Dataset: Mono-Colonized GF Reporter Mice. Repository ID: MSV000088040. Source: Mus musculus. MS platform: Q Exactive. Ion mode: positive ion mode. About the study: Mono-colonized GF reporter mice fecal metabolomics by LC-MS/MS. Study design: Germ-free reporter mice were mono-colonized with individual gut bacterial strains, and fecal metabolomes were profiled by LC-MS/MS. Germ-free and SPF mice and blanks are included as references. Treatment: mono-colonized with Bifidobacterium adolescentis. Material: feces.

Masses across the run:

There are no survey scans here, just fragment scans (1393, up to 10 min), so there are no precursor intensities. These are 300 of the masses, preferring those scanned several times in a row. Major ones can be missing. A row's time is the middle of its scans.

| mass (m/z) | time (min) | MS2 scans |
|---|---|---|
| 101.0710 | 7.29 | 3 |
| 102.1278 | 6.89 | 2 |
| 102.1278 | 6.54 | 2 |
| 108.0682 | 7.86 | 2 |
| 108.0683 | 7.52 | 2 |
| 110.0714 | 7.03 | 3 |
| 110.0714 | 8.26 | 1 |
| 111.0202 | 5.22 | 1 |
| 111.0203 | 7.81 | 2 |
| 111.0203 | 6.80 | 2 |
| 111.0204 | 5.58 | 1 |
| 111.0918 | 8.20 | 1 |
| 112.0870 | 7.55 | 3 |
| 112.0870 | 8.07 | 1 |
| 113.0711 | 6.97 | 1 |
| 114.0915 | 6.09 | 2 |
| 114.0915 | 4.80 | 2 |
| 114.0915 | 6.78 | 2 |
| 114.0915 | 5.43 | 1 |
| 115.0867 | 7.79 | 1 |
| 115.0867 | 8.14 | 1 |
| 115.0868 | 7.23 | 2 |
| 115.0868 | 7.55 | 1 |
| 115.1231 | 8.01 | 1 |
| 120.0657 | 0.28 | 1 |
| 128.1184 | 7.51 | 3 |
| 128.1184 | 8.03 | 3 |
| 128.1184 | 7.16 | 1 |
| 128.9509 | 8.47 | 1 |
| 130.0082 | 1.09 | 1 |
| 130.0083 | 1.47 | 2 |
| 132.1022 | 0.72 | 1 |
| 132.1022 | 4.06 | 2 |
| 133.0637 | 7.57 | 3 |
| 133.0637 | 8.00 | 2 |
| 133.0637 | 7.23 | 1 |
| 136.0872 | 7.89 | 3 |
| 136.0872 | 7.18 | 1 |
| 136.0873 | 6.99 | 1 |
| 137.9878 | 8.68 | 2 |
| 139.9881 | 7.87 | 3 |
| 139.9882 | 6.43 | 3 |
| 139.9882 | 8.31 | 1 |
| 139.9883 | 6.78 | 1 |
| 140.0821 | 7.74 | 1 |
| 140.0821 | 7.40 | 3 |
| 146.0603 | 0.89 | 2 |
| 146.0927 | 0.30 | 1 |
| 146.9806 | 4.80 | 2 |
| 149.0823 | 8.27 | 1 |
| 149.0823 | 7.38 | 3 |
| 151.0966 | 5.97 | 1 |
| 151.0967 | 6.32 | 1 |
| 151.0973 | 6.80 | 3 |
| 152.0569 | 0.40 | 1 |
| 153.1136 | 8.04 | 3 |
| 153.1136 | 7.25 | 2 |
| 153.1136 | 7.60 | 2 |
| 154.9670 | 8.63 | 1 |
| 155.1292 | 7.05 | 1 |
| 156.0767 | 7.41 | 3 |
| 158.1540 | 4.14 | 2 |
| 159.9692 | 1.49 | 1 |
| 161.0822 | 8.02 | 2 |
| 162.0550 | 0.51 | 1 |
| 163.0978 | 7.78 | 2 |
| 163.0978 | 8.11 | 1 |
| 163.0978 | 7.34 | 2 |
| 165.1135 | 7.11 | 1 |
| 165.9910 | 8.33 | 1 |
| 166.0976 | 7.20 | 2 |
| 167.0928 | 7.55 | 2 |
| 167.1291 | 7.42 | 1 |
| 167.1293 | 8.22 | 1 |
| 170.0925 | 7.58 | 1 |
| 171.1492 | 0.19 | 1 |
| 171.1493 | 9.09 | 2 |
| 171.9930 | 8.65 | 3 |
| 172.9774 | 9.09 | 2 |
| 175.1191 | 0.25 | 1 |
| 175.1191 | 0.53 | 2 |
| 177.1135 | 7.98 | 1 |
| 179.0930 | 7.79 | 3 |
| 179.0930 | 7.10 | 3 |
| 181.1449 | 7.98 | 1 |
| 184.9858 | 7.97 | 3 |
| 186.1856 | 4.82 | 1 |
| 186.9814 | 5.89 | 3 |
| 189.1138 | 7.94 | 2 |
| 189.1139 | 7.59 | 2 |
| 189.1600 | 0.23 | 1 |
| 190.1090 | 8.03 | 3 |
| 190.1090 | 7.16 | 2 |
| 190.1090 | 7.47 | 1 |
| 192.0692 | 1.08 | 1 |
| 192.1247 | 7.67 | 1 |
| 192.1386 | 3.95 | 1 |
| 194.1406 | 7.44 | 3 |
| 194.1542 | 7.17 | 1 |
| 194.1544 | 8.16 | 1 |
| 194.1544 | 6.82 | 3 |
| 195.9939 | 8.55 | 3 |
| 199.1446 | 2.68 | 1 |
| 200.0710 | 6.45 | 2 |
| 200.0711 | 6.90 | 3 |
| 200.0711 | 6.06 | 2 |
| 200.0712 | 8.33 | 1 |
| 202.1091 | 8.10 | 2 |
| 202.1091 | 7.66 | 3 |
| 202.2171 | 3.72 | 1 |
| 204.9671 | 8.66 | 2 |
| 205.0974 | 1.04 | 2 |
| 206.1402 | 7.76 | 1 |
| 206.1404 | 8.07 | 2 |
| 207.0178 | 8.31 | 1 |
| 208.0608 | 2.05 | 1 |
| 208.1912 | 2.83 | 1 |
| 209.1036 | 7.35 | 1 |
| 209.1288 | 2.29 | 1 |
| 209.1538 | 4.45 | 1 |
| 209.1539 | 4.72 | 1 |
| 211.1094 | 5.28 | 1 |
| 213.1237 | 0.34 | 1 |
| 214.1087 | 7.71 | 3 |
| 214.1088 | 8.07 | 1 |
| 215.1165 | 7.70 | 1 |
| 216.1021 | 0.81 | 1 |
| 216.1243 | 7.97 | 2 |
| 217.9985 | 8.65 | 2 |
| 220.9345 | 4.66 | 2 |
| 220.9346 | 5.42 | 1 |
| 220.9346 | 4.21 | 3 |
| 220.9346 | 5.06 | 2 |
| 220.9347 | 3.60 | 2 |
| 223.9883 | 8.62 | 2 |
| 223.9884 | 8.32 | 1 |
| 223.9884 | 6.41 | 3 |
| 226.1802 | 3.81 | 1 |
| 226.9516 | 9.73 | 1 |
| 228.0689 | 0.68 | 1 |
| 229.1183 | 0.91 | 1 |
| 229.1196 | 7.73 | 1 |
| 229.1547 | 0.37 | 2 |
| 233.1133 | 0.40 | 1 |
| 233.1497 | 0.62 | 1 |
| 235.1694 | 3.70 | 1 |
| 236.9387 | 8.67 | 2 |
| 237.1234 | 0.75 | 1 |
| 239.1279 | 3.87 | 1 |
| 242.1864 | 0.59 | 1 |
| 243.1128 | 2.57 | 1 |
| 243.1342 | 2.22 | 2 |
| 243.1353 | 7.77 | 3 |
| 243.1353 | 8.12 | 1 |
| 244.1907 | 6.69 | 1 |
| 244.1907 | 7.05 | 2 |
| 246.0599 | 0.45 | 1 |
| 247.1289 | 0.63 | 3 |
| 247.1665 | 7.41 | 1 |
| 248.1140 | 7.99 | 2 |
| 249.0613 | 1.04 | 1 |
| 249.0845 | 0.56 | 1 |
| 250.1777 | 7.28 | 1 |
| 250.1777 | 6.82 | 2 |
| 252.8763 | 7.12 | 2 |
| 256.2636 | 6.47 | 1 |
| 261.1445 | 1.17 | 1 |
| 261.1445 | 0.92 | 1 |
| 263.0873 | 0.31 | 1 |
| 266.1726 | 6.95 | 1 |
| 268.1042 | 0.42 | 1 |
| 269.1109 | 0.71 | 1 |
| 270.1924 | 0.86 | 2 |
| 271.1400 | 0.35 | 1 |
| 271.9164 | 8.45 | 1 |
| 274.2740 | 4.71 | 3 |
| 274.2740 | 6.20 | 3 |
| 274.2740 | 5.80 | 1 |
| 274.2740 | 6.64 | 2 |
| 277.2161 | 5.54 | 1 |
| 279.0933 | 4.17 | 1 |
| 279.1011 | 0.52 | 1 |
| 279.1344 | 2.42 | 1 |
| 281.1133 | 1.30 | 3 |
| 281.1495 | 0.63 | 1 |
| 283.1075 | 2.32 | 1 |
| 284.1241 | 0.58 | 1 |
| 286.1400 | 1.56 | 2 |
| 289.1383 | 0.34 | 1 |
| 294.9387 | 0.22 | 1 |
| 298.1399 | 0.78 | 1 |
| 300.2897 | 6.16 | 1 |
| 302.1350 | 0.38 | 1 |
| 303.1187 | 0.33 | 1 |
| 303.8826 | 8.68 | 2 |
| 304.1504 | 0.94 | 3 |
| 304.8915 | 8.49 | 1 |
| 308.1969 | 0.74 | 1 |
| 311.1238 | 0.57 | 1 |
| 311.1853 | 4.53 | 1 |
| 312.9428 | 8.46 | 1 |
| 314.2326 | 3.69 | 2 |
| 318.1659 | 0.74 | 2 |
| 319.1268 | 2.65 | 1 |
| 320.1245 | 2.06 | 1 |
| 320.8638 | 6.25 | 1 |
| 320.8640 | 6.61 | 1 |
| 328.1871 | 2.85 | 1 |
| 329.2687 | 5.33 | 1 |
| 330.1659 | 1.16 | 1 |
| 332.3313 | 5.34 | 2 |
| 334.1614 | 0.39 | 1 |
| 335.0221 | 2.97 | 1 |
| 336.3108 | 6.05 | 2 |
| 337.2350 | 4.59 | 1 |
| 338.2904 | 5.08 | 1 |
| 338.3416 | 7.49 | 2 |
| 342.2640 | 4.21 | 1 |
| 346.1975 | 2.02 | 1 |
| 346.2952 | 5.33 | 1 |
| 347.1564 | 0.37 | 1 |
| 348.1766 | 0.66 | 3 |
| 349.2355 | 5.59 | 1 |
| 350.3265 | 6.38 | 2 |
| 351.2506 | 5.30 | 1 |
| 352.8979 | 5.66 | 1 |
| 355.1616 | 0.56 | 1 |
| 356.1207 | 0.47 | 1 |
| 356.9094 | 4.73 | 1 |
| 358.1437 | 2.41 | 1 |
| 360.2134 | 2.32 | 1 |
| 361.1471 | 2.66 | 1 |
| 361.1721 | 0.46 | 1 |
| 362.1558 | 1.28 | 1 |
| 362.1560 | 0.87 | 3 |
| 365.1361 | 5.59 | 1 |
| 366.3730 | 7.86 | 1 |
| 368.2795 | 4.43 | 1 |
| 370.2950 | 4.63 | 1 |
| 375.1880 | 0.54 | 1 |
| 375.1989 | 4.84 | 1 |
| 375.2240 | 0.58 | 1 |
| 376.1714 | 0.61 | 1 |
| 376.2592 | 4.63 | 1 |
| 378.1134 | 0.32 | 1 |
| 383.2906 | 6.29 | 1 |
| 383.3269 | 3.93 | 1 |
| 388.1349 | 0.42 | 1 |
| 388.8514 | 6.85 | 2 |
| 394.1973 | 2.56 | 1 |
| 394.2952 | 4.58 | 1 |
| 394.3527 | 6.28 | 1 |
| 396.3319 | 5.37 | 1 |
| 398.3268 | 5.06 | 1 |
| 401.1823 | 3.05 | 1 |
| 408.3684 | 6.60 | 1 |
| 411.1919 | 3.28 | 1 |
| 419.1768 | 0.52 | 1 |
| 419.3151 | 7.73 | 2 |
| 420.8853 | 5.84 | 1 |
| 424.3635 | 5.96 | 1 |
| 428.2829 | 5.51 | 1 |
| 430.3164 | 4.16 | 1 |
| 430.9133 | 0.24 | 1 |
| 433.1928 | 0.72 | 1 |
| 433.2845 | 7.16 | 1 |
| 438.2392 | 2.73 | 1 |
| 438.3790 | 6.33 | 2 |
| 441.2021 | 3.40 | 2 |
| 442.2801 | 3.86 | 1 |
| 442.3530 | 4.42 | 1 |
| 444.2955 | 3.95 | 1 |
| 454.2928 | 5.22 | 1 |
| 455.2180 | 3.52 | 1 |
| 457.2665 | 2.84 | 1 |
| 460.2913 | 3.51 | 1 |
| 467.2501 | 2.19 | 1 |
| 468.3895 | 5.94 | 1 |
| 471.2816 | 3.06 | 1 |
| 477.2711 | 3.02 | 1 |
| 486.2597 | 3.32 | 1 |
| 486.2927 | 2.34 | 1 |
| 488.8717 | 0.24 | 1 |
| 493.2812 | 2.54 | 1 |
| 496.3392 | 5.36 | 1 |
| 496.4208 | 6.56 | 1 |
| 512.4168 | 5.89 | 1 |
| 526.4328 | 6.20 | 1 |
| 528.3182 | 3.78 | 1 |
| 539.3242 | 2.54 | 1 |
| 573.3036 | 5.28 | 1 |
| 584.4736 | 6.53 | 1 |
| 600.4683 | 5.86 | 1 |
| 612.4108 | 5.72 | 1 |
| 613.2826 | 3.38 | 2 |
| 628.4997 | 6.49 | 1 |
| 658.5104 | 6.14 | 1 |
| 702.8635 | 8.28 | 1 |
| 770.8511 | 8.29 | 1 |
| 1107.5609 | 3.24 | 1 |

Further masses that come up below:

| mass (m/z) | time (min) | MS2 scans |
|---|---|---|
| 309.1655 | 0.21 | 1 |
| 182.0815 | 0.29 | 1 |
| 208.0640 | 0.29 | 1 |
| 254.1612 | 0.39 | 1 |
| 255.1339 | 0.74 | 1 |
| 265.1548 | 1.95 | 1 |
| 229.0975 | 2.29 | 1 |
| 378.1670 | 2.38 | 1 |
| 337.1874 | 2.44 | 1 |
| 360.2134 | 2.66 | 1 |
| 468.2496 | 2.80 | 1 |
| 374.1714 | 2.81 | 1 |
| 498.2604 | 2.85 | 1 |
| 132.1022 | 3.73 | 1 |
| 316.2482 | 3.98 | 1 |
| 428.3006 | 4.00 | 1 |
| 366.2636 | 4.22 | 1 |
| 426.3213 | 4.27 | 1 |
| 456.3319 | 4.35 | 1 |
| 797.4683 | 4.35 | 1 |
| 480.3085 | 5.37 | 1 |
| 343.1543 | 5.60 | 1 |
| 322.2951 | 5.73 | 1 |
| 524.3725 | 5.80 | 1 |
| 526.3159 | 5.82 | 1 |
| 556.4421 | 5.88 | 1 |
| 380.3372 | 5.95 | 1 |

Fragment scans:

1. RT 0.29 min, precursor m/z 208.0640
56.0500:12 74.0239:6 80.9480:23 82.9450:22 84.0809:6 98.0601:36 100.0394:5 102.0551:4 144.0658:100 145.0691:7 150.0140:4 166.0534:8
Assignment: [M+H]+ of C7H13NO4S; best candidate, uncertain: N-Acetylmethionine sulfoxide, CC(=O)NC(CCS(C)=O)C(=O)O. (p = 0.65). Likely class: Carboxylic acids and derivatives.
Structure candidates for C7H13NO4S [M+H]+, most likely first:
  65% N-Acetylmethionine sulfoxide, CC(=O)NC(CCS(C)=O)C(=O)O
  35% none of these
Annotated peaks:
  166.0534 C5H12NO3S+ loss of C2H2O
  144.0658 C6H10NO3+ loss of CH4OS
  102.0551 C4H8NO2+ loss of C3H6O2S
  100.0394 C4H6NO2+ loss of C3H8O2S
  98.0601 C5H8NO+ loss of C2H6O3S
  84.0809 C5H10N+ loss of C2H4O4S
  74.0239 C2H4NO2+ loss of C5H10O2S
  56.0500 C3H6N+ loss of C4H8O4S

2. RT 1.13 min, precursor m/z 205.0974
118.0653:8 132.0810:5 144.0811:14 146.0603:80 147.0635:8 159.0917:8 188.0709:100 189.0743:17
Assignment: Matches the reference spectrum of Tryptophan. Formula C11H12N2O2, ion [M+H]+, structure NC(Cc1c[nH]c2ccccc12)C(=O)O. The spectrum does not separate it from O=C(O)CNCc1c[nH]c2ccccc12. Compound class: Organoheterocyclic compounds > Indoles and derivatives.
Annotated peaks:
  188.0709 C11H10NO2+ loss of NH3
  159.0917 C10H11N2+ loss of CH2O2
  146.0603 C9H8NO+ loss of C2H5NO
  144.0811 C10H10N+ loss of CH3NO2
  132.0810 C9H10N+ loss of C2H3NO2
  118.0653 C8H8N+ loss of C3H5NO2

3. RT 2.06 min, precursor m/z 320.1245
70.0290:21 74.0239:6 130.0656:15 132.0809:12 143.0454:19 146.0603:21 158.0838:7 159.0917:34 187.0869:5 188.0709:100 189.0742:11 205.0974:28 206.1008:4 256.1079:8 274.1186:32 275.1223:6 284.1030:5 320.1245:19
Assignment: [M+H]+ of C15H17N3O5; a weak lead is NC(CC(=O)NC(Cc1c[nH]c2ccccc12)C(=O)O)C(=O)O or something close to it. (p = 0.52). Likely class: Carboxylic acids and derivatives.
Structure candidates for C15H17N3O5 [M+H]+, most likely first:
  40% NC(CC(=O)NC(Cc1c[nH]c2ccccc12)C(=O)O)C(=O)O
  21% aspartyltryptophan, NC(CC(=O)O)C(=O)NC(Cc1c[nH]c2ccccc12)C(=O)O
  39% none of these
Annotated peaks:
  320.1245 C15H18N3O5+ precursor
  284.1030 C15H14N3O3+ loss of 2 H2O
  274.1186 C14H16N3O3+ loss of CH2O2
  256.1079 C14H14N3O2+ loss of CH2O2 + H2O
  205.0974 C11H13N2O2+ loss of C4H5NO3
  188.0709 C11H10NO2+ loss of C4H8N2O3
  187.0869 C11H11N2O+ loss of C4H7NO4
  159.0917 C10H11N2+ loss of C5H7NO5
  146.0603 C9H8NO+ loss of C6H10N2O4
  143.0454 C5H7N2O3+ loss of C10H11NO2
  132.0809 C9H10N+ loss of C6H8N2O5
  130.0656 C9H8N+ loss of C6H10N2O5
  74.0239 C2H4NO2+
  70.0290 C3H4NO+

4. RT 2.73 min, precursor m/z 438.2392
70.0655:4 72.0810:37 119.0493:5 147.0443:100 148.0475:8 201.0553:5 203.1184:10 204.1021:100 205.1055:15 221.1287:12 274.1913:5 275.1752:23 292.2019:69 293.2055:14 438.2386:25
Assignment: C25H31N3O4, [M+H]+: Dicoumaroyl Spermidine or an isomer (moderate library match). O=C(C=Cc1ccc(O)cc1)NCCCNCCCCNC(=O)C=Cc1ccc(O)cc1. Class: Benzenoids > Benzene and substituted derivatives.
Annotated peaks:
  438.2386 C25H32N3O4+ precursor
  292.2019 C16H26N3O2+ loss of C9H6O2
  275.1752 C16H23N2O2+ loss of C9H9NO2
  274.1913 C16H24N3O+ loss of C9H8O3
  221.1287 C12H17N2O2+
  204.1021 C12H14NO2+
  203.1184 C12H15N2O+
  147.0443 C9H7O2+
  119.0493 C8H7O+
  72.0810 C4H10N+

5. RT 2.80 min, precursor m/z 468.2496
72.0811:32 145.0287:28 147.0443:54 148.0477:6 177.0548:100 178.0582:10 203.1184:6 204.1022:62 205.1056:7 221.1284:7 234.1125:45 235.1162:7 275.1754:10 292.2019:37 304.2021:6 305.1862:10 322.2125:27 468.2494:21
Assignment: [M+H]+ of C26H33N3O5; a weak lead is COc1cc(C=CC(=O)NCCCCNCCCNC(=O)C=Cc2ccc(O)cc2)ccc1O or something close to it. (p = 0.52).
Structure candidates for C26H33N3O5 [M+H]+, most likely first:
  4% COc1cc(C=CC(=O)NCCCCNCCCNC(=O)C=Cc2ccc(O)cc2)ccc1O
  4% COc1cc(C=CC(=O)NCCCN(CCCCN)C(=O)C=Cc2ccc(O)cc2)ccc1O
  3% COc1cc(C=CC(=O)NCCCNCCCCNC(=O)C=Cc2ccc(O)cc2)ccc1O
  3% COc1cc(C=CC(=O)N(CCCCN)CCCNC(=O)C=Cc2ccc(O)cc2)ccc1O
  86% none of these
Annotated peaks:
  468.2494 C26H34N3O5+ precursor
  322.2125 C17H28N3O3+ loss of C9H6O2
  305.1862 C17H25N2O3+ loss of C9H9NO2
  304.2021 C17H26N3O2+ loss of C9H8O3
  292.2019 C16H26N3O2+ loss of C10H8O3
  275.1754 C16H23N2O2+ loss of C10H11NO3
  234.1125 C13H16NO3+
  221.1284 C12H17N2O2+
  204.1022 C12H14NO2+
  203.1184 C12H15N2O+
  177.0548 C10H9O3+
  147.0443 C9H7O2+
  145.0287 C9H5O2+
  72.0811 C4H10N+

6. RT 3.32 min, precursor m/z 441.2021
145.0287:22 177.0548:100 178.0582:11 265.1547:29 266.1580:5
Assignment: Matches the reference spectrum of Diferuloyl putrescine. Formula C24H28N2O6, ion [M+H]+, structure COc1cc(C=CC(=O)NCCCCNC(=O)C=Cc2ccc(O)c(OC)c2)ccc1O. Belongs to Benzenoids > Phenols.
Annotated peaks:
  265.1547 C14H21N2O3+ from *NCCCCNC(=O)C=Cc1ccc(O)c(OC)c1
  177.0548 C10H9O3+ feruloyl acylium
  145.0287 C9H5O2+

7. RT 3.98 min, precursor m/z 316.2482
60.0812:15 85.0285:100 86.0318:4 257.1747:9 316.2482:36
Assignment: [M+H]+ of CAR 10:0, C17H33NO4; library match, given at the level the spectrum supports. Class: acylcarnitine.
Annotated peaks:
  316.2482 C17H34NO4+ precursor
  257.1747 C14H25O4+ loss of C3H9N
  85.0285 C4H5O2+
  60.0812 C3H10N+

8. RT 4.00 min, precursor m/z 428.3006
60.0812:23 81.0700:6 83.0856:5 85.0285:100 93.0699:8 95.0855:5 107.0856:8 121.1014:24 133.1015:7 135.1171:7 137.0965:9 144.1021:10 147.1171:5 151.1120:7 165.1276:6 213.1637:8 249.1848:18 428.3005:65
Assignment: Level 3: CAR 16:2;O2 | C23H41NO6 | [M+H]+.
Annotated peaks:
  428.3005 C23H42NO6+ precursor
  249.1848 C16H25O2+ loss of C7H17NO4
  213.1637 C16H21+
  165.1276 C11H17O+
  151.1120 C10H15O+
  147.1171 C11H15+
  144.1021 C7H14NO2+
  137.0965 C9H13O+
  135.1171 C10H15+
  133.1015 C10H13+
  121.1014 C9H13+
  107.0856 C8H11+
  95.0855 C7H11+
  93.0699 C7H9+
  85.0285 C4H5O2+
  83.0856 C6H11+
  81.0700 C6H9+
  60.0812 C3H10N+

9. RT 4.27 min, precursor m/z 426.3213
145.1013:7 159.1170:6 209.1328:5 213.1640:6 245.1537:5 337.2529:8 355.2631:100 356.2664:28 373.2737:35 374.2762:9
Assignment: [M+NH4]+ of cholic acid (C24H40O5); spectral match. CC(CCC(=O)O)C1CCC2C3C(O)CC4CC(O)CCC4(C)C3CC(O)C12C. Belongs to Steroids and steroid derivatives.
Annotated peaks:
  373.2737 C24H37O3+ loss of 2 H2O + NH3
  355.2631 C24H35O2+
  337.2529 C24H33O+
  213.1640 C16H21+
  209.1328 C16H17+
  159.1170 C12H15+
  145.1013 C11H13+

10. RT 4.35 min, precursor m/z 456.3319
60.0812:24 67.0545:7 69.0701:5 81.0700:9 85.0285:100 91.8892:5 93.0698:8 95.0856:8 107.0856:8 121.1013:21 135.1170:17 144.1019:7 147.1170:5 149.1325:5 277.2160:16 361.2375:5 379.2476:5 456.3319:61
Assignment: Level 3: CAR 18:2;O2 | C25H45NO6 | [M+H]+.
Annotated peaks:
  456.3319 C25H46NO6+ precursor
  379.2476 C22H35O5+
  361.2375 C22H33O4+
  277.2160 C18H29O2+ loss of C7H17NO4
  149.1325 C11H17+
  147.1170 C11H15+
  144.1019 C7H14NO2+
  135.1170 C10H15+
  121.1013 C9H13+
  107.0856 C8H11+
  95.0856 C7H11+
  93.0698 C7H9+
  85.0285 C4H5O2+
  81.0700 C6H9+
  69.0701 C5H9+
  67.0545 C5H7+
  60.0812 C3H10N+

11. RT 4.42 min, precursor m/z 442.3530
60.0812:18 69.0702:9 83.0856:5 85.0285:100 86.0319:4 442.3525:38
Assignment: acylcarnitine; CAR 18:1;O; C25H47NO5; [M+H]+.
Annotated peaks:
  442.3525 C25H48NO5+ precursor
  85.0285 C4H5O2+
  83.0856 C6H11+
  69.0702 C5H9+
  60.0812 C3H10N+

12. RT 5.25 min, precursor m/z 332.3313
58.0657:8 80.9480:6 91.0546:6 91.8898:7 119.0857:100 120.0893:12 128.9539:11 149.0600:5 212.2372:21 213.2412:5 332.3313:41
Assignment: [M]+ of C23H42N; a weak lead is dodecyl-[(4-ethylphenyl)methyl]-dimethylazanium, CCCCCCCCCCCC[N+](C)(C)Cc1ccc(CC)cc1 or something close to it. A better scan would help confirm this. (p = 0.70).
Annotated peaks:
  332.3313 C23H42N+ precursor
  212.2372 C14H30N+ loss of C9H12
  119.0857 C9H11+
  91.0546 C7H7+
  58.0657 C3H8N+

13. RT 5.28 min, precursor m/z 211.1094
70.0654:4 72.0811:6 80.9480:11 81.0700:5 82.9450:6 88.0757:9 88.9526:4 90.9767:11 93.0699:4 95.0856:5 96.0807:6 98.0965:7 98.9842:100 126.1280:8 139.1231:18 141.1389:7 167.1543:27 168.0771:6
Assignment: [M+H]+ of C8H19O4P; a weak lead is Di-n-butyl phosphate, CCCCOP(=O)(O)OCCCC or something close to it. (p = 0.67). Likely class: Organic phosphoric acids and derivatives.
Structure candidates for C8H19O4P [M+H]+, most likely first:
  41% Di-n-butyl phosphate, CCCCOP(=O)(O)OCCCC
  8% 2-Ethylhexyl dihydrogen phosphate, CCCCC(CC)COP(=O)(O)O
  6% Octyl dihydrogen phosphate, CCCCCCCCOP(=O)(O)O
  45% none of these
Annotated peaks:
  98.9842 H4O4P+ loss of C8H16
  95.0856 C7H11+
  93.0699 C7H9+
  81.0700 C6H9+

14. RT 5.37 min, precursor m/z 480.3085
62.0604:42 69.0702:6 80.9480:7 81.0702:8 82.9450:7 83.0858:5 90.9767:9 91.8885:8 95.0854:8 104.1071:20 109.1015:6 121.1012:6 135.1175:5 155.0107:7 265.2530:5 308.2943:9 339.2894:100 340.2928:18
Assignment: Fragments are those of a lysophosphatidylethanolamine. Mass fits LPE 18:1, C23H46NO7P, as [M+H]+.
Annotated peaks:
  339.2894 C21H39O3+ loss of C2H8NO4P
  308.2943 C20H38NO+ loss of C3H9O6P
  265.2530 C18H33O+
  155.0107 C3H8O5P+
  135.1175 C10H15+
  121.1012 C9H13+
  109.1015 C8H13+
  95.0854 C7H11+
  83.0858 C6H11+
  81.0702 C6H9+
  69.0702 C5H9+
  62.0604 C2H8NO+

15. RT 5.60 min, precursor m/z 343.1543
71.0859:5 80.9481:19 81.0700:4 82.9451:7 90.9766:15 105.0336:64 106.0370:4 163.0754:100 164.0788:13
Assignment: [M+H]+ of C20H22O5; a weak lead is Di(propylene glycol) dibenzoate, CC(COCC(C)OC(=O)c1ccccc1)OC(=O)c1ccccc1 or something close to it. (p = 0.66). Likely class: Benzene and substituted derivatives.
Structure candidates for C20H22O5 [M+H]+, most likely first:
  29% Di(propylene glycol) dibenzoate, CC(COCC(C)OC(=O)c1ccccc1)OC(=O)c1ccccc1
  18% 2-(2-benzoyloxypropoxy)propyl benzoate, CC(COC(=O)c1ccccc1)OCC(C)OC(=O)c1ccccc1
  9% 3-(3-benzoyloxypropoxy)propyl benzoate, O=C(OCCCOCCCOC(=O)c1ccccc1)c1ccccc1
  4% 1-(1-benzoyloxypropoxy)propyl benzoate, CCC(OC(=O)c1ccccc1)OC(CC)OC(=O)c1ccccc1
  40% none of these
Annotated peaks:
  163.0754 C10H11O2+ loss of C10H12O3
  105.0336 C7H5O+
  81.0700 C6H9+
  71.0859 C5H11+

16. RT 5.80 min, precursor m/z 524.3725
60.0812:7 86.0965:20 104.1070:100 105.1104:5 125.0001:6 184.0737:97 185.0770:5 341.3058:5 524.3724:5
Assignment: LPC 18:0, C26H54NO7P, [M+H]+; lysophosphatidylcholine by its class-specific fragments.
Annotated peaks:
  524.3724 C26H55NO7P+ precursor
  341.3058 C21H41O3+ loss of C5H14NO4P
  184.0737 C5H15NO4P+
  125.0001 C2H6O4P+
  104.1070 C5H14NO+
  86.0965 C5H12N+
  60.0812 C3H10N+

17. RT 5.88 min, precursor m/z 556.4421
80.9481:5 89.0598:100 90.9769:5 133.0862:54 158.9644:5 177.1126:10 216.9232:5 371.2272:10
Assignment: Likely Octaethylene glycol monododecyl ether, CCCCCCCCCCCCOCCOCCOCCOCCOCCOCCOCCOCCO or a close isomer (C28H58O9, [M+NH4]+). (p = 0.73). Likely class: Organooxygen compounds.
Annotated peaks:
  371.2272 C16H35O9+ loss of C12H27N
  177.1126 C8H17O4+
  133.0862 C6H13O3+
  89.0598 C4H9O2+

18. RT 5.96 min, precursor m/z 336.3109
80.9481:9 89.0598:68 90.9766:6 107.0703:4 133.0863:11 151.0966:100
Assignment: Likely Triethylene Glycol Monododecyl Ether, CCCCCCCCCCCCOCCOCCOCCO or a close isomer (C18H38O4, [M+NH4]+). (p = 0.78). Likely class: Organooxygen compounds.
Annotated peaks:
  151.0966 C6H15O4+ loss of C12H27N
  107.0703 C4H11O3+

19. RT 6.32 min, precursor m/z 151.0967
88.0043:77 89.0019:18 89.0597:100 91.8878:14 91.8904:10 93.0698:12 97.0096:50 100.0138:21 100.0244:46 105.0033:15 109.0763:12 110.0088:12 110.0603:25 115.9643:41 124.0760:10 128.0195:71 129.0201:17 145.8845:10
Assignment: Likely Triethylene glycol, OCCOCCOCCO (C6H14O4, [M+H]+). Some main peaks are unassigned, so the spectrum may be mixed.

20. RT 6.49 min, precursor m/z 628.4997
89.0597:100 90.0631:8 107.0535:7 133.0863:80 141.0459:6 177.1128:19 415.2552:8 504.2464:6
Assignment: [M+NH4]+ of C32H66O10; a weak lead is CCCCCCCCCCCCCCOCCOCCOCCOCCOCCOCCOCCOCCOCCO or something close to it. (p = 0.65). Likely class: Organooxygen compounds.
Annotated peaks:
  415.2552 C18H39O10+
  177.1128 C8H17O4+
  133.0863 C6H13O3+
  89.0597 C4H9O2+

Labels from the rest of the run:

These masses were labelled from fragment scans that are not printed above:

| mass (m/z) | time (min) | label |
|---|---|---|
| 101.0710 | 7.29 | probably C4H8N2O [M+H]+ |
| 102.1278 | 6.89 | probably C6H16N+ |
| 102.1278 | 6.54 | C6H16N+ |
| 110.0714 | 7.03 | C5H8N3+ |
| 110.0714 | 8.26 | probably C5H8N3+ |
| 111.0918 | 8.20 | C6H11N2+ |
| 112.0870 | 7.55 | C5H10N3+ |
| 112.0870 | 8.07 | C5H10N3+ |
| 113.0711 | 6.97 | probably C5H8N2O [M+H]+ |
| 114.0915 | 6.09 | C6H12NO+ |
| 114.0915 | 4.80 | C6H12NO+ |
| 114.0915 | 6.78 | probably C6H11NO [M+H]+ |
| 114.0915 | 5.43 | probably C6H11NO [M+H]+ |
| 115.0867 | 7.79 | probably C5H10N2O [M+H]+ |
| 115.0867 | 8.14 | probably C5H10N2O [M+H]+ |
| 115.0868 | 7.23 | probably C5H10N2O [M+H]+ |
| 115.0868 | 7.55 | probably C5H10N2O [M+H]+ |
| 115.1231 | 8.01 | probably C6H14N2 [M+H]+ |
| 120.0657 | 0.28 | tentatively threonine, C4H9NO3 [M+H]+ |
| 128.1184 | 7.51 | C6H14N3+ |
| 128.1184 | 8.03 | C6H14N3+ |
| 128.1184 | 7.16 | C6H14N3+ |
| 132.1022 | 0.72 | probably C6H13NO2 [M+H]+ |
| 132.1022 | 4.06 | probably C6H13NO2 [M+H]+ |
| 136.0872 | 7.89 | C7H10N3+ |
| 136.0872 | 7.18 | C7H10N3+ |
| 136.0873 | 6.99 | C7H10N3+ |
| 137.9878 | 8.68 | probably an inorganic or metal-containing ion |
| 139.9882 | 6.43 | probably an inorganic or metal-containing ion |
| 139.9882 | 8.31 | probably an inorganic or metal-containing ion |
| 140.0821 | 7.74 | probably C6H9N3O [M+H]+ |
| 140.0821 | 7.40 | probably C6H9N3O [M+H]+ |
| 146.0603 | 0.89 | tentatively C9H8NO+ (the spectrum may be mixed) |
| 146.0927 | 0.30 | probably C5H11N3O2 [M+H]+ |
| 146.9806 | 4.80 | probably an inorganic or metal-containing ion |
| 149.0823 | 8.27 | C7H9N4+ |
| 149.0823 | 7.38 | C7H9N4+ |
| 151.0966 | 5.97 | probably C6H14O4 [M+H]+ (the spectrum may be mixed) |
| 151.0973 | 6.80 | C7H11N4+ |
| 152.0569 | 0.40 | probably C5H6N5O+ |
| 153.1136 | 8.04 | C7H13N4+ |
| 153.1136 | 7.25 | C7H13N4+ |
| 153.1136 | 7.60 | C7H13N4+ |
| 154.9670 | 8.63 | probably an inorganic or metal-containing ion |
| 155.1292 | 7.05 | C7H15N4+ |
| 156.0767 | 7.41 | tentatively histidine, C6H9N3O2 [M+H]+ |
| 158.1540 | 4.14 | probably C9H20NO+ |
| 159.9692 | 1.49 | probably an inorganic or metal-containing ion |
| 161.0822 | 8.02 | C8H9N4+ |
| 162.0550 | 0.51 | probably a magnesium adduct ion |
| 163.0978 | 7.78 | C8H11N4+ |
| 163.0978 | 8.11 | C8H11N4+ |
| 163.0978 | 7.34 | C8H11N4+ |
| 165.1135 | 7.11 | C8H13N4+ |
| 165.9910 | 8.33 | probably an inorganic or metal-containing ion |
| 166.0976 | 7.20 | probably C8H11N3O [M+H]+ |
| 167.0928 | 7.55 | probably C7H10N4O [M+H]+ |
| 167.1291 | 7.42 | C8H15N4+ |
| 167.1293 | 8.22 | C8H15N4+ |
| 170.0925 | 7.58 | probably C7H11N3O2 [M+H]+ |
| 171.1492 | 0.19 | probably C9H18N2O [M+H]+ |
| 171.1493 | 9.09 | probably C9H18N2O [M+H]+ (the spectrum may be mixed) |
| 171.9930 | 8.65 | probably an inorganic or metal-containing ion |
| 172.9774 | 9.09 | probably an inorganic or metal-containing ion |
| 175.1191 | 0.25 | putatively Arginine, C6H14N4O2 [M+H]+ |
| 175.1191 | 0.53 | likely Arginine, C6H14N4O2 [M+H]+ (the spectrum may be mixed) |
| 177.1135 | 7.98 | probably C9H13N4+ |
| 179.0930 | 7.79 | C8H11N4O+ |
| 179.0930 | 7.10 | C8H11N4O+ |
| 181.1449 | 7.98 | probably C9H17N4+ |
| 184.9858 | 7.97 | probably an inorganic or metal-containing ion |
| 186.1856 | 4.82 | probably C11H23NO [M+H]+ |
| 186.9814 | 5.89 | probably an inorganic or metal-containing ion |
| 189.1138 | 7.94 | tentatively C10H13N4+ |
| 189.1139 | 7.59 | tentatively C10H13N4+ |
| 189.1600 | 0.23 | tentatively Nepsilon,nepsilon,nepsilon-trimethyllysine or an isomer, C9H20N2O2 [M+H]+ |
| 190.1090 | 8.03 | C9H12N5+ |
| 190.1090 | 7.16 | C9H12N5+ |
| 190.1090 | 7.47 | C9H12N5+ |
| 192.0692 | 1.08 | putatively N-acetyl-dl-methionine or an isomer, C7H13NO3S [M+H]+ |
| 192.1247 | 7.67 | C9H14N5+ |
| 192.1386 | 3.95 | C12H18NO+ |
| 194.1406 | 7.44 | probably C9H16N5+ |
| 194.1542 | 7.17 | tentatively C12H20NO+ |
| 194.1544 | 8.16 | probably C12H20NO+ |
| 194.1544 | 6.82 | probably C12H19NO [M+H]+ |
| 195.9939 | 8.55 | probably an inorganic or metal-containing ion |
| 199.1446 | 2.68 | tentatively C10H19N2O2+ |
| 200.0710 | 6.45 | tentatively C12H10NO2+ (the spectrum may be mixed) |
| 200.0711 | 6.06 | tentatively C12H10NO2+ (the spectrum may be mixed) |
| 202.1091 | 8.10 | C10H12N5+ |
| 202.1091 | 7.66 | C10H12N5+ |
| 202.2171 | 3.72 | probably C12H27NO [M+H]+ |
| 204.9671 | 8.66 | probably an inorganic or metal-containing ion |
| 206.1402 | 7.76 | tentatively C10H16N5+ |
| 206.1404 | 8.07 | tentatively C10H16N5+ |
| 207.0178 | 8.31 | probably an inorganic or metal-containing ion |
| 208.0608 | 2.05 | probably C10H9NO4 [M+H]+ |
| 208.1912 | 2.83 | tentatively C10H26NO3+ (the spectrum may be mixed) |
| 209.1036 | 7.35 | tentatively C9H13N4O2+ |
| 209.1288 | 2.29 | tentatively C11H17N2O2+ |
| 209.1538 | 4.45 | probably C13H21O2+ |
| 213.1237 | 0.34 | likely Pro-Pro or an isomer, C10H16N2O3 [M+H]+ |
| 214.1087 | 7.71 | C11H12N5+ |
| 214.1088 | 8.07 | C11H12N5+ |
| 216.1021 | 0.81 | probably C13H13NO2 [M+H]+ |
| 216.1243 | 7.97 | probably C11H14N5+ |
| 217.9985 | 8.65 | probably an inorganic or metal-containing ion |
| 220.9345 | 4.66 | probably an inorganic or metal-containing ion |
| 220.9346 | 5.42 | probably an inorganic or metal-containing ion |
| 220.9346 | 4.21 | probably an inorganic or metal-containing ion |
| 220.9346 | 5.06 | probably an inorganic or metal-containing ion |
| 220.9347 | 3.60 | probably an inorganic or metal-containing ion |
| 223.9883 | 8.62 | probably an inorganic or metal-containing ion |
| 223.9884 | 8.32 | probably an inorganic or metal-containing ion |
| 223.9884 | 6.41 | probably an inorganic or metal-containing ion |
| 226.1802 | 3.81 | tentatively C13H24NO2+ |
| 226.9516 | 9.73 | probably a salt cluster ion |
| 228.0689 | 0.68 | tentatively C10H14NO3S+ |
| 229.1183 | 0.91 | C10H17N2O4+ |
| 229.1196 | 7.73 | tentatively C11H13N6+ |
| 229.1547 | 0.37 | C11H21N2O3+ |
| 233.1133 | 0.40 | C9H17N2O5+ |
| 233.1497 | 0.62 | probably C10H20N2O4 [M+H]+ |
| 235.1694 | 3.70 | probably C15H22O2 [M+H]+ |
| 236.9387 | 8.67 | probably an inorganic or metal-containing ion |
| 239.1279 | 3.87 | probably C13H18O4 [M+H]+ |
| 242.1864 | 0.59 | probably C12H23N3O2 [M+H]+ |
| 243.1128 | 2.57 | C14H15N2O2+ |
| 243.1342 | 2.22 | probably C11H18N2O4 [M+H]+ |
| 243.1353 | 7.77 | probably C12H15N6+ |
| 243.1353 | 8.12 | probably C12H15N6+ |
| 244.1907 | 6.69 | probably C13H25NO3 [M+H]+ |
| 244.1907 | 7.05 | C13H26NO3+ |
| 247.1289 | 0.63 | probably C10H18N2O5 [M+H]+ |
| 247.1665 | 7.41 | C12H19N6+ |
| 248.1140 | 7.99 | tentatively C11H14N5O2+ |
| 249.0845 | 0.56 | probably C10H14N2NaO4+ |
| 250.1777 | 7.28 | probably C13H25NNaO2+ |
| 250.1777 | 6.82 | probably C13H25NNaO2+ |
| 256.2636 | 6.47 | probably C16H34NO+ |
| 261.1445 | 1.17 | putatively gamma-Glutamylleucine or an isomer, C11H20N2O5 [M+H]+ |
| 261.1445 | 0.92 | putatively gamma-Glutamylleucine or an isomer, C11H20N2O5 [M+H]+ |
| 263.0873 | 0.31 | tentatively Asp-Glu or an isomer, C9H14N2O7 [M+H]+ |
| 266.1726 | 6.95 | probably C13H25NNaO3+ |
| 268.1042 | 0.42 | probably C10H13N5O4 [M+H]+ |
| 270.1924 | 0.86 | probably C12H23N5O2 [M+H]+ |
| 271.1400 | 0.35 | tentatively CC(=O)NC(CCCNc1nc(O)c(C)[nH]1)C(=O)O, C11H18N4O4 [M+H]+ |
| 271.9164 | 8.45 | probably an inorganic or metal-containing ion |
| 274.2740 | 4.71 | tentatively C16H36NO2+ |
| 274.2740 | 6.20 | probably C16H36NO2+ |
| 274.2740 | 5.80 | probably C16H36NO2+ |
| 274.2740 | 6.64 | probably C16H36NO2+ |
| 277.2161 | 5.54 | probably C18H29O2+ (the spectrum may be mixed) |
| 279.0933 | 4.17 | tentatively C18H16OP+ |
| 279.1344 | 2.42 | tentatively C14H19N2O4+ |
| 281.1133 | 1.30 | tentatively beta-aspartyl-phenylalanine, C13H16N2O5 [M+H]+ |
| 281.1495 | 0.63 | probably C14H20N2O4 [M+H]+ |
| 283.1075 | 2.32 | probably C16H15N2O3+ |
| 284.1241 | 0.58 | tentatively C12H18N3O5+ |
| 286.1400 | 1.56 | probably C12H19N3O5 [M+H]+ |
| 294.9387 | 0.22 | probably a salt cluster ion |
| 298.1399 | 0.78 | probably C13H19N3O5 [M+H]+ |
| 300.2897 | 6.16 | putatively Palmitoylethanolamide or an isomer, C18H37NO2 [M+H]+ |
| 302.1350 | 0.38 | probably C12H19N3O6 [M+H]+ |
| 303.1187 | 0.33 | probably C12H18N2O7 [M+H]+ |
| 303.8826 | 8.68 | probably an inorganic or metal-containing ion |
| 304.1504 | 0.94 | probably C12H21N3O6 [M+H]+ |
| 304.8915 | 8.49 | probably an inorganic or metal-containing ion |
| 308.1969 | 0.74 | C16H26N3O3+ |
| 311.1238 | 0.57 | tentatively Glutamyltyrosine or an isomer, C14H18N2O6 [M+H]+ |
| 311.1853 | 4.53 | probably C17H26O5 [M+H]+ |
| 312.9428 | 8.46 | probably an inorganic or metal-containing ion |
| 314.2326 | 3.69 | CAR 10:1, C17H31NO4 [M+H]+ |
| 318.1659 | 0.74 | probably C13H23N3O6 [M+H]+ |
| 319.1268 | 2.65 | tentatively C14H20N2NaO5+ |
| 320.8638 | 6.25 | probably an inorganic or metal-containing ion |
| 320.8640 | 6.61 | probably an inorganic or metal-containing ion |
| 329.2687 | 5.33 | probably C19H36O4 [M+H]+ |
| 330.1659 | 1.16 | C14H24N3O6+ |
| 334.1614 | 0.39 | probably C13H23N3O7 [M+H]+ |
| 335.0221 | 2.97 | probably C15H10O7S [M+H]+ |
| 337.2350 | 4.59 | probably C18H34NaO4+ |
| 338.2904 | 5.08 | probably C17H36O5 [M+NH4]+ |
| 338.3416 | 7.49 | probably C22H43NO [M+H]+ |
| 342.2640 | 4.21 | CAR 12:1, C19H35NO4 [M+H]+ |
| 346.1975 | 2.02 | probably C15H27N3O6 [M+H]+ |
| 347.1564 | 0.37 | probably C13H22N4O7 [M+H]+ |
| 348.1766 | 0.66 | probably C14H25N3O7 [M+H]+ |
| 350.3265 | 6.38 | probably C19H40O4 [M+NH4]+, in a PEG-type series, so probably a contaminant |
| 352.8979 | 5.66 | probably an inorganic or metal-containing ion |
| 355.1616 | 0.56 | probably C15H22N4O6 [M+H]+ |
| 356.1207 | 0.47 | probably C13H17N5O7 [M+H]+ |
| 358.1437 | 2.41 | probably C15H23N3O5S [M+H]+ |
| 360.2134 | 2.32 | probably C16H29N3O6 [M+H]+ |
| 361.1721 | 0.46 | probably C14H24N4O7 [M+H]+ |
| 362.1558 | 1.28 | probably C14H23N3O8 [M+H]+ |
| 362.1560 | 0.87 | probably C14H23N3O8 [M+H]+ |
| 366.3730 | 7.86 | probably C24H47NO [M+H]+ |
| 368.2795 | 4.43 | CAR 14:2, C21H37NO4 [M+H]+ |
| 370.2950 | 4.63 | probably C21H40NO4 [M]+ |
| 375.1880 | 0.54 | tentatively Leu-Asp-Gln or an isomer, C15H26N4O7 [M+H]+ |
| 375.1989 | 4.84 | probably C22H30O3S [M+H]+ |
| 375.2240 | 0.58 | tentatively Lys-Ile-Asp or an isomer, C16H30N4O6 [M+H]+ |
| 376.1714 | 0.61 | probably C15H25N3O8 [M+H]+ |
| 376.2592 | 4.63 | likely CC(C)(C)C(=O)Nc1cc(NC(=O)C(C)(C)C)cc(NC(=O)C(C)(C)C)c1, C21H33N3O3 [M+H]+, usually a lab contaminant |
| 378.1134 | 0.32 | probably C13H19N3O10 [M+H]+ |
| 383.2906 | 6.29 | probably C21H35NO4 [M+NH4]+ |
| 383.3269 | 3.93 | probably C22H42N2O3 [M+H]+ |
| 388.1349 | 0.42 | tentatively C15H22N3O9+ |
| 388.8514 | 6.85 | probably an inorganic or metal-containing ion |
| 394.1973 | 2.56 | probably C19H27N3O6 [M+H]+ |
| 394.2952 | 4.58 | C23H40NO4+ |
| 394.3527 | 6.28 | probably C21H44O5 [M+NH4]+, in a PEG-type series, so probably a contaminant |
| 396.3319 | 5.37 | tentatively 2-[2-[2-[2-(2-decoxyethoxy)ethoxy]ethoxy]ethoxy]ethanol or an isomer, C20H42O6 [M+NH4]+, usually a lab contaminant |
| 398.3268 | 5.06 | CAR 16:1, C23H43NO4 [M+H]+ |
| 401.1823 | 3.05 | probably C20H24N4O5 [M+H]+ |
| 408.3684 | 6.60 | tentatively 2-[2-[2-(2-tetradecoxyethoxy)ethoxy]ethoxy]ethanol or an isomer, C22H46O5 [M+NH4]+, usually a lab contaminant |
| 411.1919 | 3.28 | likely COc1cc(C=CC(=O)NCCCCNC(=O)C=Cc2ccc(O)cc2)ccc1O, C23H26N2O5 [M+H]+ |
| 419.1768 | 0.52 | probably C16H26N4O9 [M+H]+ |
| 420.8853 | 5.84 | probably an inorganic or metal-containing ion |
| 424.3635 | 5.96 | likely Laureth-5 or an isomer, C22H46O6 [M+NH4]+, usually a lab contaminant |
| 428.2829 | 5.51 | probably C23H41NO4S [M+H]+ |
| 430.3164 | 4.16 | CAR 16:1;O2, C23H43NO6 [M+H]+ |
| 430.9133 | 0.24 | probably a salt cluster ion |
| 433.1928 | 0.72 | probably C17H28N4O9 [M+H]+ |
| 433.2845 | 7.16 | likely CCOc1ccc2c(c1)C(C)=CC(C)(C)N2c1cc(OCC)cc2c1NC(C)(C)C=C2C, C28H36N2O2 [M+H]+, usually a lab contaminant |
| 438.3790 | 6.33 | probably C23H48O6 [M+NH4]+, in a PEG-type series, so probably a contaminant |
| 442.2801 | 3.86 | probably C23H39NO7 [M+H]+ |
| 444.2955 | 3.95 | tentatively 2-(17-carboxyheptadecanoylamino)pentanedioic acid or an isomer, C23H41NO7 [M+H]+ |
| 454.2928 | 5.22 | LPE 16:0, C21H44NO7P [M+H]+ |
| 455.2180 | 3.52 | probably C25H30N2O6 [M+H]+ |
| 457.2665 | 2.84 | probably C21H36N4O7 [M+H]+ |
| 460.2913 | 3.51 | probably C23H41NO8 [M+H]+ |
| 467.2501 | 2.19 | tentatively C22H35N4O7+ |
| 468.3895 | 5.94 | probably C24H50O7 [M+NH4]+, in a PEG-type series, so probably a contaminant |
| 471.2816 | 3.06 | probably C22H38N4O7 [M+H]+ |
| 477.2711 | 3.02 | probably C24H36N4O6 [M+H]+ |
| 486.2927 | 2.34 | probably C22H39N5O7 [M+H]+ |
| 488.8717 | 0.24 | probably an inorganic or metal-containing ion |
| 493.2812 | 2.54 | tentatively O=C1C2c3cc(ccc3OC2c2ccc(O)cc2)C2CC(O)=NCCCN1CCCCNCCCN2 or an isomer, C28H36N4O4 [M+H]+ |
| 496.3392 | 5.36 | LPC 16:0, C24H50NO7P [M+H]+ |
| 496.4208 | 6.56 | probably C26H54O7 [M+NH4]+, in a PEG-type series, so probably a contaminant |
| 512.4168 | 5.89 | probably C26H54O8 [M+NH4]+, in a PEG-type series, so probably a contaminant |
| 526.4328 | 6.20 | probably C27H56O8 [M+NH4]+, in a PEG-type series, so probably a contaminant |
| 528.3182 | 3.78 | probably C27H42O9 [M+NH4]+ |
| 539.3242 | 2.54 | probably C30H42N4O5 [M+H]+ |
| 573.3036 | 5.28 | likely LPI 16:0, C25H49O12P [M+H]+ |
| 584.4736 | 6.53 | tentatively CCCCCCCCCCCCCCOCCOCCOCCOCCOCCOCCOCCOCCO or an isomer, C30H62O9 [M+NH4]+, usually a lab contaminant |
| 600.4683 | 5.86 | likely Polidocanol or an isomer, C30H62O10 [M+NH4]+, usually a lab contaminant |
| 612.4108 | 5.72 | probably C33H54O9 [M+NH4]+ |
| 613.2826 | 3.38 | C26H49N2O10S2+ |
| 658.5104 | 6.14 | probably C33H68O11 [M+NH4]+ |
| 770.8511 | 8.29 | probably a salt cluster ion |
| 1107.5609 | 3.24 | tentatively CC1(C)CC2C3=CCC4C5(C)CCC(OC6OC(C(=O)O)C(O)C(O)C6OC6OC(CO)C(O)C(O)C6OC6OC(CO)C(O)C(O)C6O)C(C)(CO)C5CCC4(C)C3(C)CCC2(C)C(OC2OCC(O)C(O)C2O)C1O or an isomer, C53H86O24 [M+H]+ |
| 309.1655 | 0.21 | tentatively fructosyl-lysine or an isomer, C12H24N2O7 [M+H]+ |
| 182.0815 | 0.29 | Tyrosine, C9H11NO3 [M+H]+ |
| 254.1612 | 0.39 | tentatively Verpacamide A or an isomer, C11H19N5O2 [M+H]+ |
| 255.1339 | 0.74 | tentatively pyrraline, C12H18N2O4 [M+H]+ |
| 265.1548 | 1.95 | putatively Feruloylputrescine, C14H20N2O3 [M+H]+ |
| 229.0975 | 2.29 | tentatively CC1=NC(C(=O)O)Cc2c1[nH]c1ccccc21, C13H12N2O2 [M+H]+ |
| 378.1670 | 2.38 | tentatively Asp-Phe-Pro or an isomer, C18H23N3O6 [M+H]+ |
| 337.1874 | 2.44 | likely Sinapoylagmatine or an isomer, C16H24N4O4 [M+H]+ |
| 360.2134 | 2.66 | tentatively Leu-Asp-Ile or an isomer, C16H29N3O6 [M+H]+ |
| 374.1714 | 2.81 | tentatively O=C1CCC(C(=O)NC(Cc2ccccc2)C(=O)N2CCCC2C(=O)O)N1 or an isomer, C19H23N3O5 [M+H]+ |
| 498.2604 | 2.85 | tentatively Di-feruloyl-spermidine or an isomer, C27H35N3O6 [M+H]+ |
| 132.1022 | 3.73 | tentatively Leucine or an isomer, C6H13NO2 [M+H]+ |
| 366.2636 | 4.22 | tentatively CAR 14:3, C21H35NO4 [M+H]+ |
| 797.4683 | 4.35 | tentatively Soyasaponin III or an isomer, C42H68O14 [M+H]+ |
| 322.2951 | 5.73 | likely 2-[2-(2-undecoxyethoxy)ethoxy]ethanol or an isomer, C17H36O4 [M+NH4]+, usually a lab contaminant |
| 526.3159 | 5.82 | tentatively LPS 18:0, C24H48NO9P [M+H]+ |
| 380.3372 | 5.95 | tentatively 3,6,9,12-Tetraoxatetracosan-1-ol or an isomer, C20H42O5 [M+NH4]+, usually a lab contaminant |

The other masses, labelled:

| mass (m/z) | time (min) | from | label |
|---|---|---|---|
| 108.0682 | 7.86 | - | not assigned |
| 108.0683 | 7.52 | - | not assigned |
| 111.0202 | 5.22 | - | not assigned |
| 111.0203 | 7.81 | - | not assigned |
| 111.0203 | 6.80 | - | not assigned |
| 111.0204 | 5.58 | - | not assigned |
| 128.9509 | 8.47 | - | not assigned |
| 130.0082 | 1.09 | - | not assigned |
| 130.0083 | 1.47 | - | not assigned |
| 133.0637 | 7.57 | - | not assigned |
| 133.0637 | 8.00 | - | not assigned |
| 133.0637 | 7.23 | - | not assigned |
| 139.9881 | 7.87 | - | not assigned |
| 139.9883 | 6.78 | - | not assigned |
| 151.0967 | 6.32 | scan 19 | likely Triethylene glycol, C6H14O4 [M+H]+ (the spectrum may be mixed), usually a lab contaminant |
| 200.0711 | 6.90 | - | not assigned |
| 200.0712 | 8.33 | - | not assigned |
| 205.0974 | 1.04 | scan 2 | putatively Tryptophan or an isomer, C11H12N2O2 [M+H]+ |
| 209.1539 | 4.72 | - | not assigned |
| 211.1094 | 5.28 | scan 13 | tentatively Di-n-butyl phosphate or an isomer, C8H19O4P [M+H]+, usually a lab contaminant |
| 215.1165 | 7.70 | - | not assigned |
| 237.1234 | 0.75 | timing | probably [M+H-H2O]+ of the molecule that gives 255.1339 (tentatively pyrraline) |
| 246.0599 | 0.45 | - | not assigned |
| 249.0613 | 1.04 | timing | probably [M+2Na-H]+ of the molecule that gives 205.0974 (putatively Tryptophan or an isomer) |
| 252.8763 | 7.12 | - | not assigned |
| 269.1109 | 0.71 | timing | probably [M+Na]+ of the molecule that gives 247.1289 (C10H18N2O5) |
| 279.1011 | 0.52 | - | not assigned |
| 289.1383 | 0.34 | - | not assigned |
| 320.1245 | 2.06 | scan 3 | tentatively NC(CC(=O)NC(Cc1c[nH]c2ccccc12)C(=O)O)C(=O)O or an isomer, C15H17N3O5 [M+H]+ |
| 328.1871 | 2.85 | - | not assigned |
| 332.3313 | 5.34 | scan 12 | tentatively dodecyl-[(4-ethylphenyl)methyl]-dimethylazanium or an isomer, C23H42N [M]+, usually a lab contaminant |
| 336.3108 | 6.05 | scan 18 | likely Triethylene Glycol Monododecyl Ether or an isomer, C18H38O4 [M+NH4]+, usually a lab contaminant |
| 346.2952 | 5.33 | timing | probably [M+NH4]+ of the molecule that gives 329.2687 (C19H36O4) |
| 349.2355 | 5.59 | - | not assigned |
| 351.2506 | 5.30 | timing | probably [M+Na]+ of the molecule that gives 329.2687 (C19H36O4) |
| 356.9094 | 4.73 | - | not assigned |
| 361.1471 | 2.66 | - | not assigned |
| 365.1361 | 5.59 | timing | probably [M+Na]+ of the molecule that gives 343.1543 (tentatively Di(propylene glycol) dibenzoate or an isomer), usually a lab contaminant |
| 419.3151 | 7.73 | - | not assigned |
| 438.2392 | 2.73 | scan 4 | tentatively Dicoumaroyl Spermidine or an isomer, C25H31N3O4 [M+H]+ |
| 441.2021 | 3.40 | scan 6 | putatively Diferuloyl putrescine, C24H28N2O6 [M+H]+ |
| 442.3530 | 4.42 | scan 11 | CAR 18:1;O, C25H47NO5 [M+H]+ |
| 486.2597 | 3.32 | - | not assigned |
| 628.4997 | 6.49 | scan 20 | tentatively CCCCCCCCCCCCCCOCCOCCOCCOCCOCCOCCOCCOCCOCCO or an isomer, C32H66O10 [M+NH4]+, usually a lab contaminant |
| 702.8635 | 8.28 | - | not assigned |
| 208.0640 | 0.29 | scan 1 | tentatively N-Acetylmethionine sulfoxide, C7H13NO4S [M+H]+ |
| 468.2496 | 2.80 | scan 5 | tentatively COc1cc(C=CC(=O)NCCCCNCCCNC(=O)C=Cc2ccc(O)cc2)ccc1O or an isomer, C26H33N3O5 [M+H]+ |
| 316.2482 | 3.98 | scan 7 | putatively CAR 10:0, C17H33NO4 [M+H]+ |
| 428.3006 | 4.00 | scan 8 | CAR 16:2;O2, C23H41NO6 [M+H]+ |
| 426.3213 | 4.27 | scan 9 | putatively cholic acid, C24H40O5 [M+NH4]+ |
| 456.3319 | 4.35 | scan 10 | CAR 18:2;O2, C25H45NO6 [M+H]+ |
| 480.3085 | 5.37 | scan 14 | LPE 18:1, C23H46NO7P [M+H]+ |
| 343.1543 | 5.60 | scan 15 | tentatively Di(propylene glycol) dibenzoate or an isomer, C20H22O5 [M+H]+, usually a lab contaminant |
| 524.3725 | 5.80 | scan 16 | LPC 18:0, C26H54NO7P [M+H]+ |
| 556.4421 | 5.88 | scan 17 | likely Octaethylene glycol monododecyl ether or an isomer, C28H58O9 [M+NH4]+, usually a lab contaminant |

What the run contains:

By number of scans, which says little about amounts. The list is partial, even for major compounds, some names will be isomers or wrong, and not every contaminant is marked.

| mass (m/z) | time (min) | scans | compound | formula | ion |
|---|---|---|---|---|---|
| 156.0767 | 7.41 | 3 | tentatively histidine | C6H9N3O2 | [M+H]+ |
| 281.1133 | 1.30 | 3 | tentatively beta-aspartyl-phenylalanine | C13H16N2O5 | [M+H]+ |
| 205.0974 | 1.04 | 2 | putatively Tryptophan or an isomer | C11H12N2O2 | [M+H]+ |
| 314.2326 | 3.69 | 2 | CAR 10:1 | C17H31NO4 | [M+H]+ |
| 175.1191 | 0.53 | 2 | likely Arginine (the spectrum may be mixed) | C6H14N4O2 | [M+H]+ |
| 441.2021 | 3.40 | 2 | putatively Diferuloyl putrescine | C24H28N2O6 | [M+H]+ |
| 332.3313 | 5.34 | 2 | tentatively dodecyl-[(4-ethylphenyl)methyl]-dimethylazanium or an isomer, usually a lab contaminant | C23H42N | [M]+ |
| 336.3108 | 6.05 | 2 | likely Triethylene Glycol Monododecyl Ether or an isomer, usually a lab contaminant | C18H38O4 | [M+NH4]+ |
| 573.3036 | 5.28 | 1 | likely LPI 16:0 | C25H49O12P | [M+H]+ |
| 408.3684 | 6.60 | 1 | tentatively 2-[2-[2-(2-tetradecoxyethoxy)ethoxy]ethoxy]ethanol or an isomer, usually a lab contaminant | C22H46O5 | [M+NH4]+ |
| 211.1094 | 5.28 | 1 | tentatively Di-n-butyl phosphate or an isomer, usually a lab contaminant | C8H19O4P | [M+H]+ |
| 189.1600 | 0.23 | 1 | tentatively Nepsilon,nepsilon,nepsilon-trimethyllysine or an isomer | C9H20N2O2 | [M+H]+ |
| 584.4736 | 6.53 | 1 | tentatively CCCCCCCCCCCCCCOCCOCCOCCOCCOCCOCCOCCOCCO or an isomer, usually a lab contaminant | C30H62O9 | [M+NH4]+ |
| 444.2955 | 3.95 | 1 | tentatively 2-(17-carboxyheptadecanoylamino)pentanedioic acid or an isomer | C23H41NO7 | [M+H]+ |
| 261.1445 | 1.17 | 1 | putatively gamma-Glutamylleucine or an isomer | C11H20N2O5 | [M+H]+ |
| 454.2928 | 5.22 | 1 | LPE 16:0 | C21H44NO7P | [M+H]+ |
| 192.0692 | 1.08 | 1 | putatively N-acetyl-dl-methionine or an isomer | C7H13NO3S | [M+H]+ |
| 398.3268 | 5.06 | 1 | CAR 16:1 | C23H43NO4 | [M+H]+ |
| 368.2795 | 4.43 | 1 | CAR 14:2 | C21H37NO4 | [M+H]+ |
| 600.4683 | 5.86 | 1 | likely Polidocanol or an isomer, usually a lab contaminant | C30H62O10 | [M+NH4]+ |
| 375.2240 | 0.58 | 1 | tentatively Lys-Ile-Asp or an isomer | C16H30N4O6 | [M+H]+ |
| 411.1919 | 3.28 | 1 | likely COc1cc(C=CC(=O)NCCCCNC(=O)C=Cc2ccc(O)cc2)ccc1O | C23H26N2O5 | [M+H]+ |
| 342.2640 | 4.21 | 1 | CAR 12:1 | C19H35NO4 | [M+H]+ |
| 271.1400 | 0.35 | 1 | tentatively CC(=O)NC(CCCNc1nc(O)c(C)[nH]1)C(=O)O | C11H18N4O4 | [M+H]+ |
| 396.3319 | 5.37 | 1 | tentatively 2-[2-[2-[2-(2-decoxyethoxy)ethoxy]ethoxy]ethoxy]ethanol or an isomer, usually a lab contaminant | C20H42O6 | [M+NH4]+ |
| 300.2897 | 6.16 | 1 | putatively Palmitoylethanolamide or an isomer | C18H37NO2 | [M+H]+ |
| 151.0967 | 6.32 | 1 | likely Triethylene glycol (the spectrum may be mixed), usually a lab contaminant | C6H14O4 | [M+H]+ |
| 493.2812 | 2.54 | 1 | tentatively O=C1C2c3cc(ccc3OC2c2ccc(O)cc2)C2CC(O)=NCCCN1CCCCNCCCN2 or an isomer | C28H36N4O4 | [M+H]+ |
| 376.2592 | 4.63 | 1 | likely CC(C)(C)C(=O)Nc1cc(NC(=O)C(C)(C)C)cc(NC(=O)C(C)(C)C)c1, usually a lab contaminant | C21H33N3O3 | [M+H]+ |
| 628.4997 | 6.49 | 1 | tentatively CCCCCCCCCCCCCCOCCOCCOCCOCCOCCOCCOCCOCCOCCO or an isomer, usually a lab contaminant | C32H66O10 | [M+NH4]+ |
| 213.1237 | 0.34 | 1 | likely Pro-Pro or an isomer | C10H16N2O3 | [M+H]+ |
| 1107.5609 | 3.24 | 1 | tentatively CC1(C)CC2C3=CCC4C5(C)CCC(OC6OC(C(=O)O)C(O)C(O)C6OC6OC(CO)C(O)C(O)C6OC6OC(CO)C(O)C(O)C6O)C(C)(CO)C5CCC4(C)C3(C)CCC2(C)C(OC2OCC(O)C(O)C2O)C1O or an isomer | C53H86O24 | [M+H]+ |
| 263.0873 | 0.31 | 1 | tentatively Asp-Glu or an isomer | C9H14N2O7 | [M+H]+ |
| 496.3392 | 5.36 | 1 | LPC 16:0 | C24H50NO7P | [M+H]+ |
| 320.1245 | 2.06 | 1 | tentatively NC(CC(=O)NC(Cc1c[nH]c2ccccc12)C(=O)O)C(=O)O or an isomer | C15H17N3O5 | [M+H]+ |
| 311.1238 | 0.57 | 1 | tentatively Glutamyltyrosine or an isomer | C14H18N2O6 | [M+H]+ |
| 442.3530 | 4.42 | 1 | CAR 18:1;O | C25H47NO5 | [M+H]+ |
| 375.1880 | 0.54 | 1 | tentatively Leu-Asp-Gln or an isomer | C15H26N4O7 | [M+H]+ |
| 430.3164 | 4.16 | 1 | CAR 16:1;O2 | C23H43NO6 | [M+H]+ |
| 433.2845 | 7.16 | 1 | likely CCOc1ccc2c(c1)C(C)=CC(C)(C)N2c1cc(OCC)cc2c1NC(C)(C)C=C2C, usually a lab contaminant | C28H36N2O2 | [M+H]+ |
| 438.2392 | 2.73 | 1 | tentatively Dicoumaroyl Spermidine or an isomer | C25H31N3O4 | [M+H]+ |
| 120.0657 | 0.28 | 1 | tentatively threonine | C4H9NO3 | [M+H]+ |
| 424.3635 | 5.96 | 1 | likely Laureth-5 or an isomer, usually a lab contaminant | C22H46O6 | [M+NH4]+ |
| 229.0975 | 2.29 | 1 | tentatively CC1=NC(C(=O)O)Cc2c1[nH]c1ccccc21 | C13H12N2O2 | [M+H]+ |
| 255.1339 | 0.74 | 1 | tentatively pyrraline | C12H18N2O4 | [M+H]+ |
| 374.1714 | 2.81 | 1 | tentatively O=C1CCC(C(=O)NC(Cc2ccccc2)C(=O)N2CCCC2C(=O)O)N1 or an isomer | C19H23N3O5 | [M+H]+ |
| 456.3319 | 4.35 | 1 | CAR 18:2;O2 | C25H45NO6 | [M+H]+ |
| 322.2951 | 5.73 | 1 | likely 2-[2-(2-undecoxyethoxy)ethoxy]ethanol or an isomer, usually a lab contaminant | C17H36O4 | [M+NH4]+ |
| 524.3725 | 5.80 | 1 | LPC 18:0 | C26H54NO7P | [M+H]+ |
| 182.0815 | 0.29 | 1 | Tyrosine | C9H11NO3 | [M+H]+ |
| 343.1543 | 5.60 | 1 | tentatively Di(propylene glycol) dibenzoate or an isomer, usually a lab contaminant | C20H22O5 | [M+H]+ |
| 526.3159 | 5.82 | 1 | tentatively LPS 18:0 | C24H48NO9P | [M+H]+ |
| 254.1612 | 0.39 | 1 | tentatively Verpacamide A or an isomer | C11H19N5O2 | [M+H]+ |
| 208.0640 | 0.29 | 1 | tentatively N-Acetylmethionine sulfoxide | C7H13NO4S | [M+H]+ |
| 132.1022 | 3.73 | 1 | tentatively Leucine or an isomer | C6H13NO2 | [M+H]+ |
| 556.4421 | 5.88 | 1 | likely Octaethylene glycol monododecyl ether or an isomer, usually a lab contaminant | C28H58O9 | [M+NH4]+ |
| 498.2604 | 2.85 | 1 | tentatively Di-feruloyl-spermidine or an isomer | C27H35N3O6 | [M+H]+ |
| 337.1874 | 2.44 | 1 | likely Sinapoylagmatine or an isomer | C16H24N4O4 | [M+H]+ |
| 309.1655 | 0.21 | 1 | tentatively fructosyl-lysine or an isomer | C12H24N2O7 | [M+H]+ |
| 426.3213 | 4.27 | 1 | putatively cholic acid | C24H40O5 | [M+NH4]+ |
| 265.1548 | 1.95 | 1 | putatively Feruloylputrescine | C14H20N2O3 | [M+H]+ |
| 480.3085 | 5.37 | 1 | LPE 18:1 | C23H46NO7P | [M+H]+ |
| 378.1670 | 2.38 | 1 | tentatively Asp-Phe-Pro or an isomer | C18H23N3O6 | [M+H]+ |
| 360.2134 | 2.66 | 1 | tentatively Leu-Asp-Ile or an isomer | C16H29N3O6 | [M+H]+ |
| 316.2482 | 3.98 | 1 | putatively CAR 10:0 | C17H33NO4 | [M+H]+ |
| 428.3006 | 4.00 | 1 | CAR 16:2;O2 | C23H41NO6 | [M+H]+ |
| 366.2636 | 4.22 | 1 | tentatively CAR 14:3 | C21H35NO4 | [M+H]+ |
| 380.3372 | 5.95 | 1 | tentatively 3,6,9,12-Tetraoxatetracosan-1-ol or an isomer, usually a lab contaminant | C20H42O5 | [M+NH4]+ |
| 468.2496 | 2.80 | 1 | tentatively COc1cc(C=CC(=O)NCCCCNCCCNC(=O)C=Cc2ccc(O)cc2)ccc1O or an isomer | C26H33N3O5 | [M+H]+ |
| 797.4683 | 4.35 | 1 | tentatively Soyasaponin III or an isomer | C42H68O14 | [M+H]+ |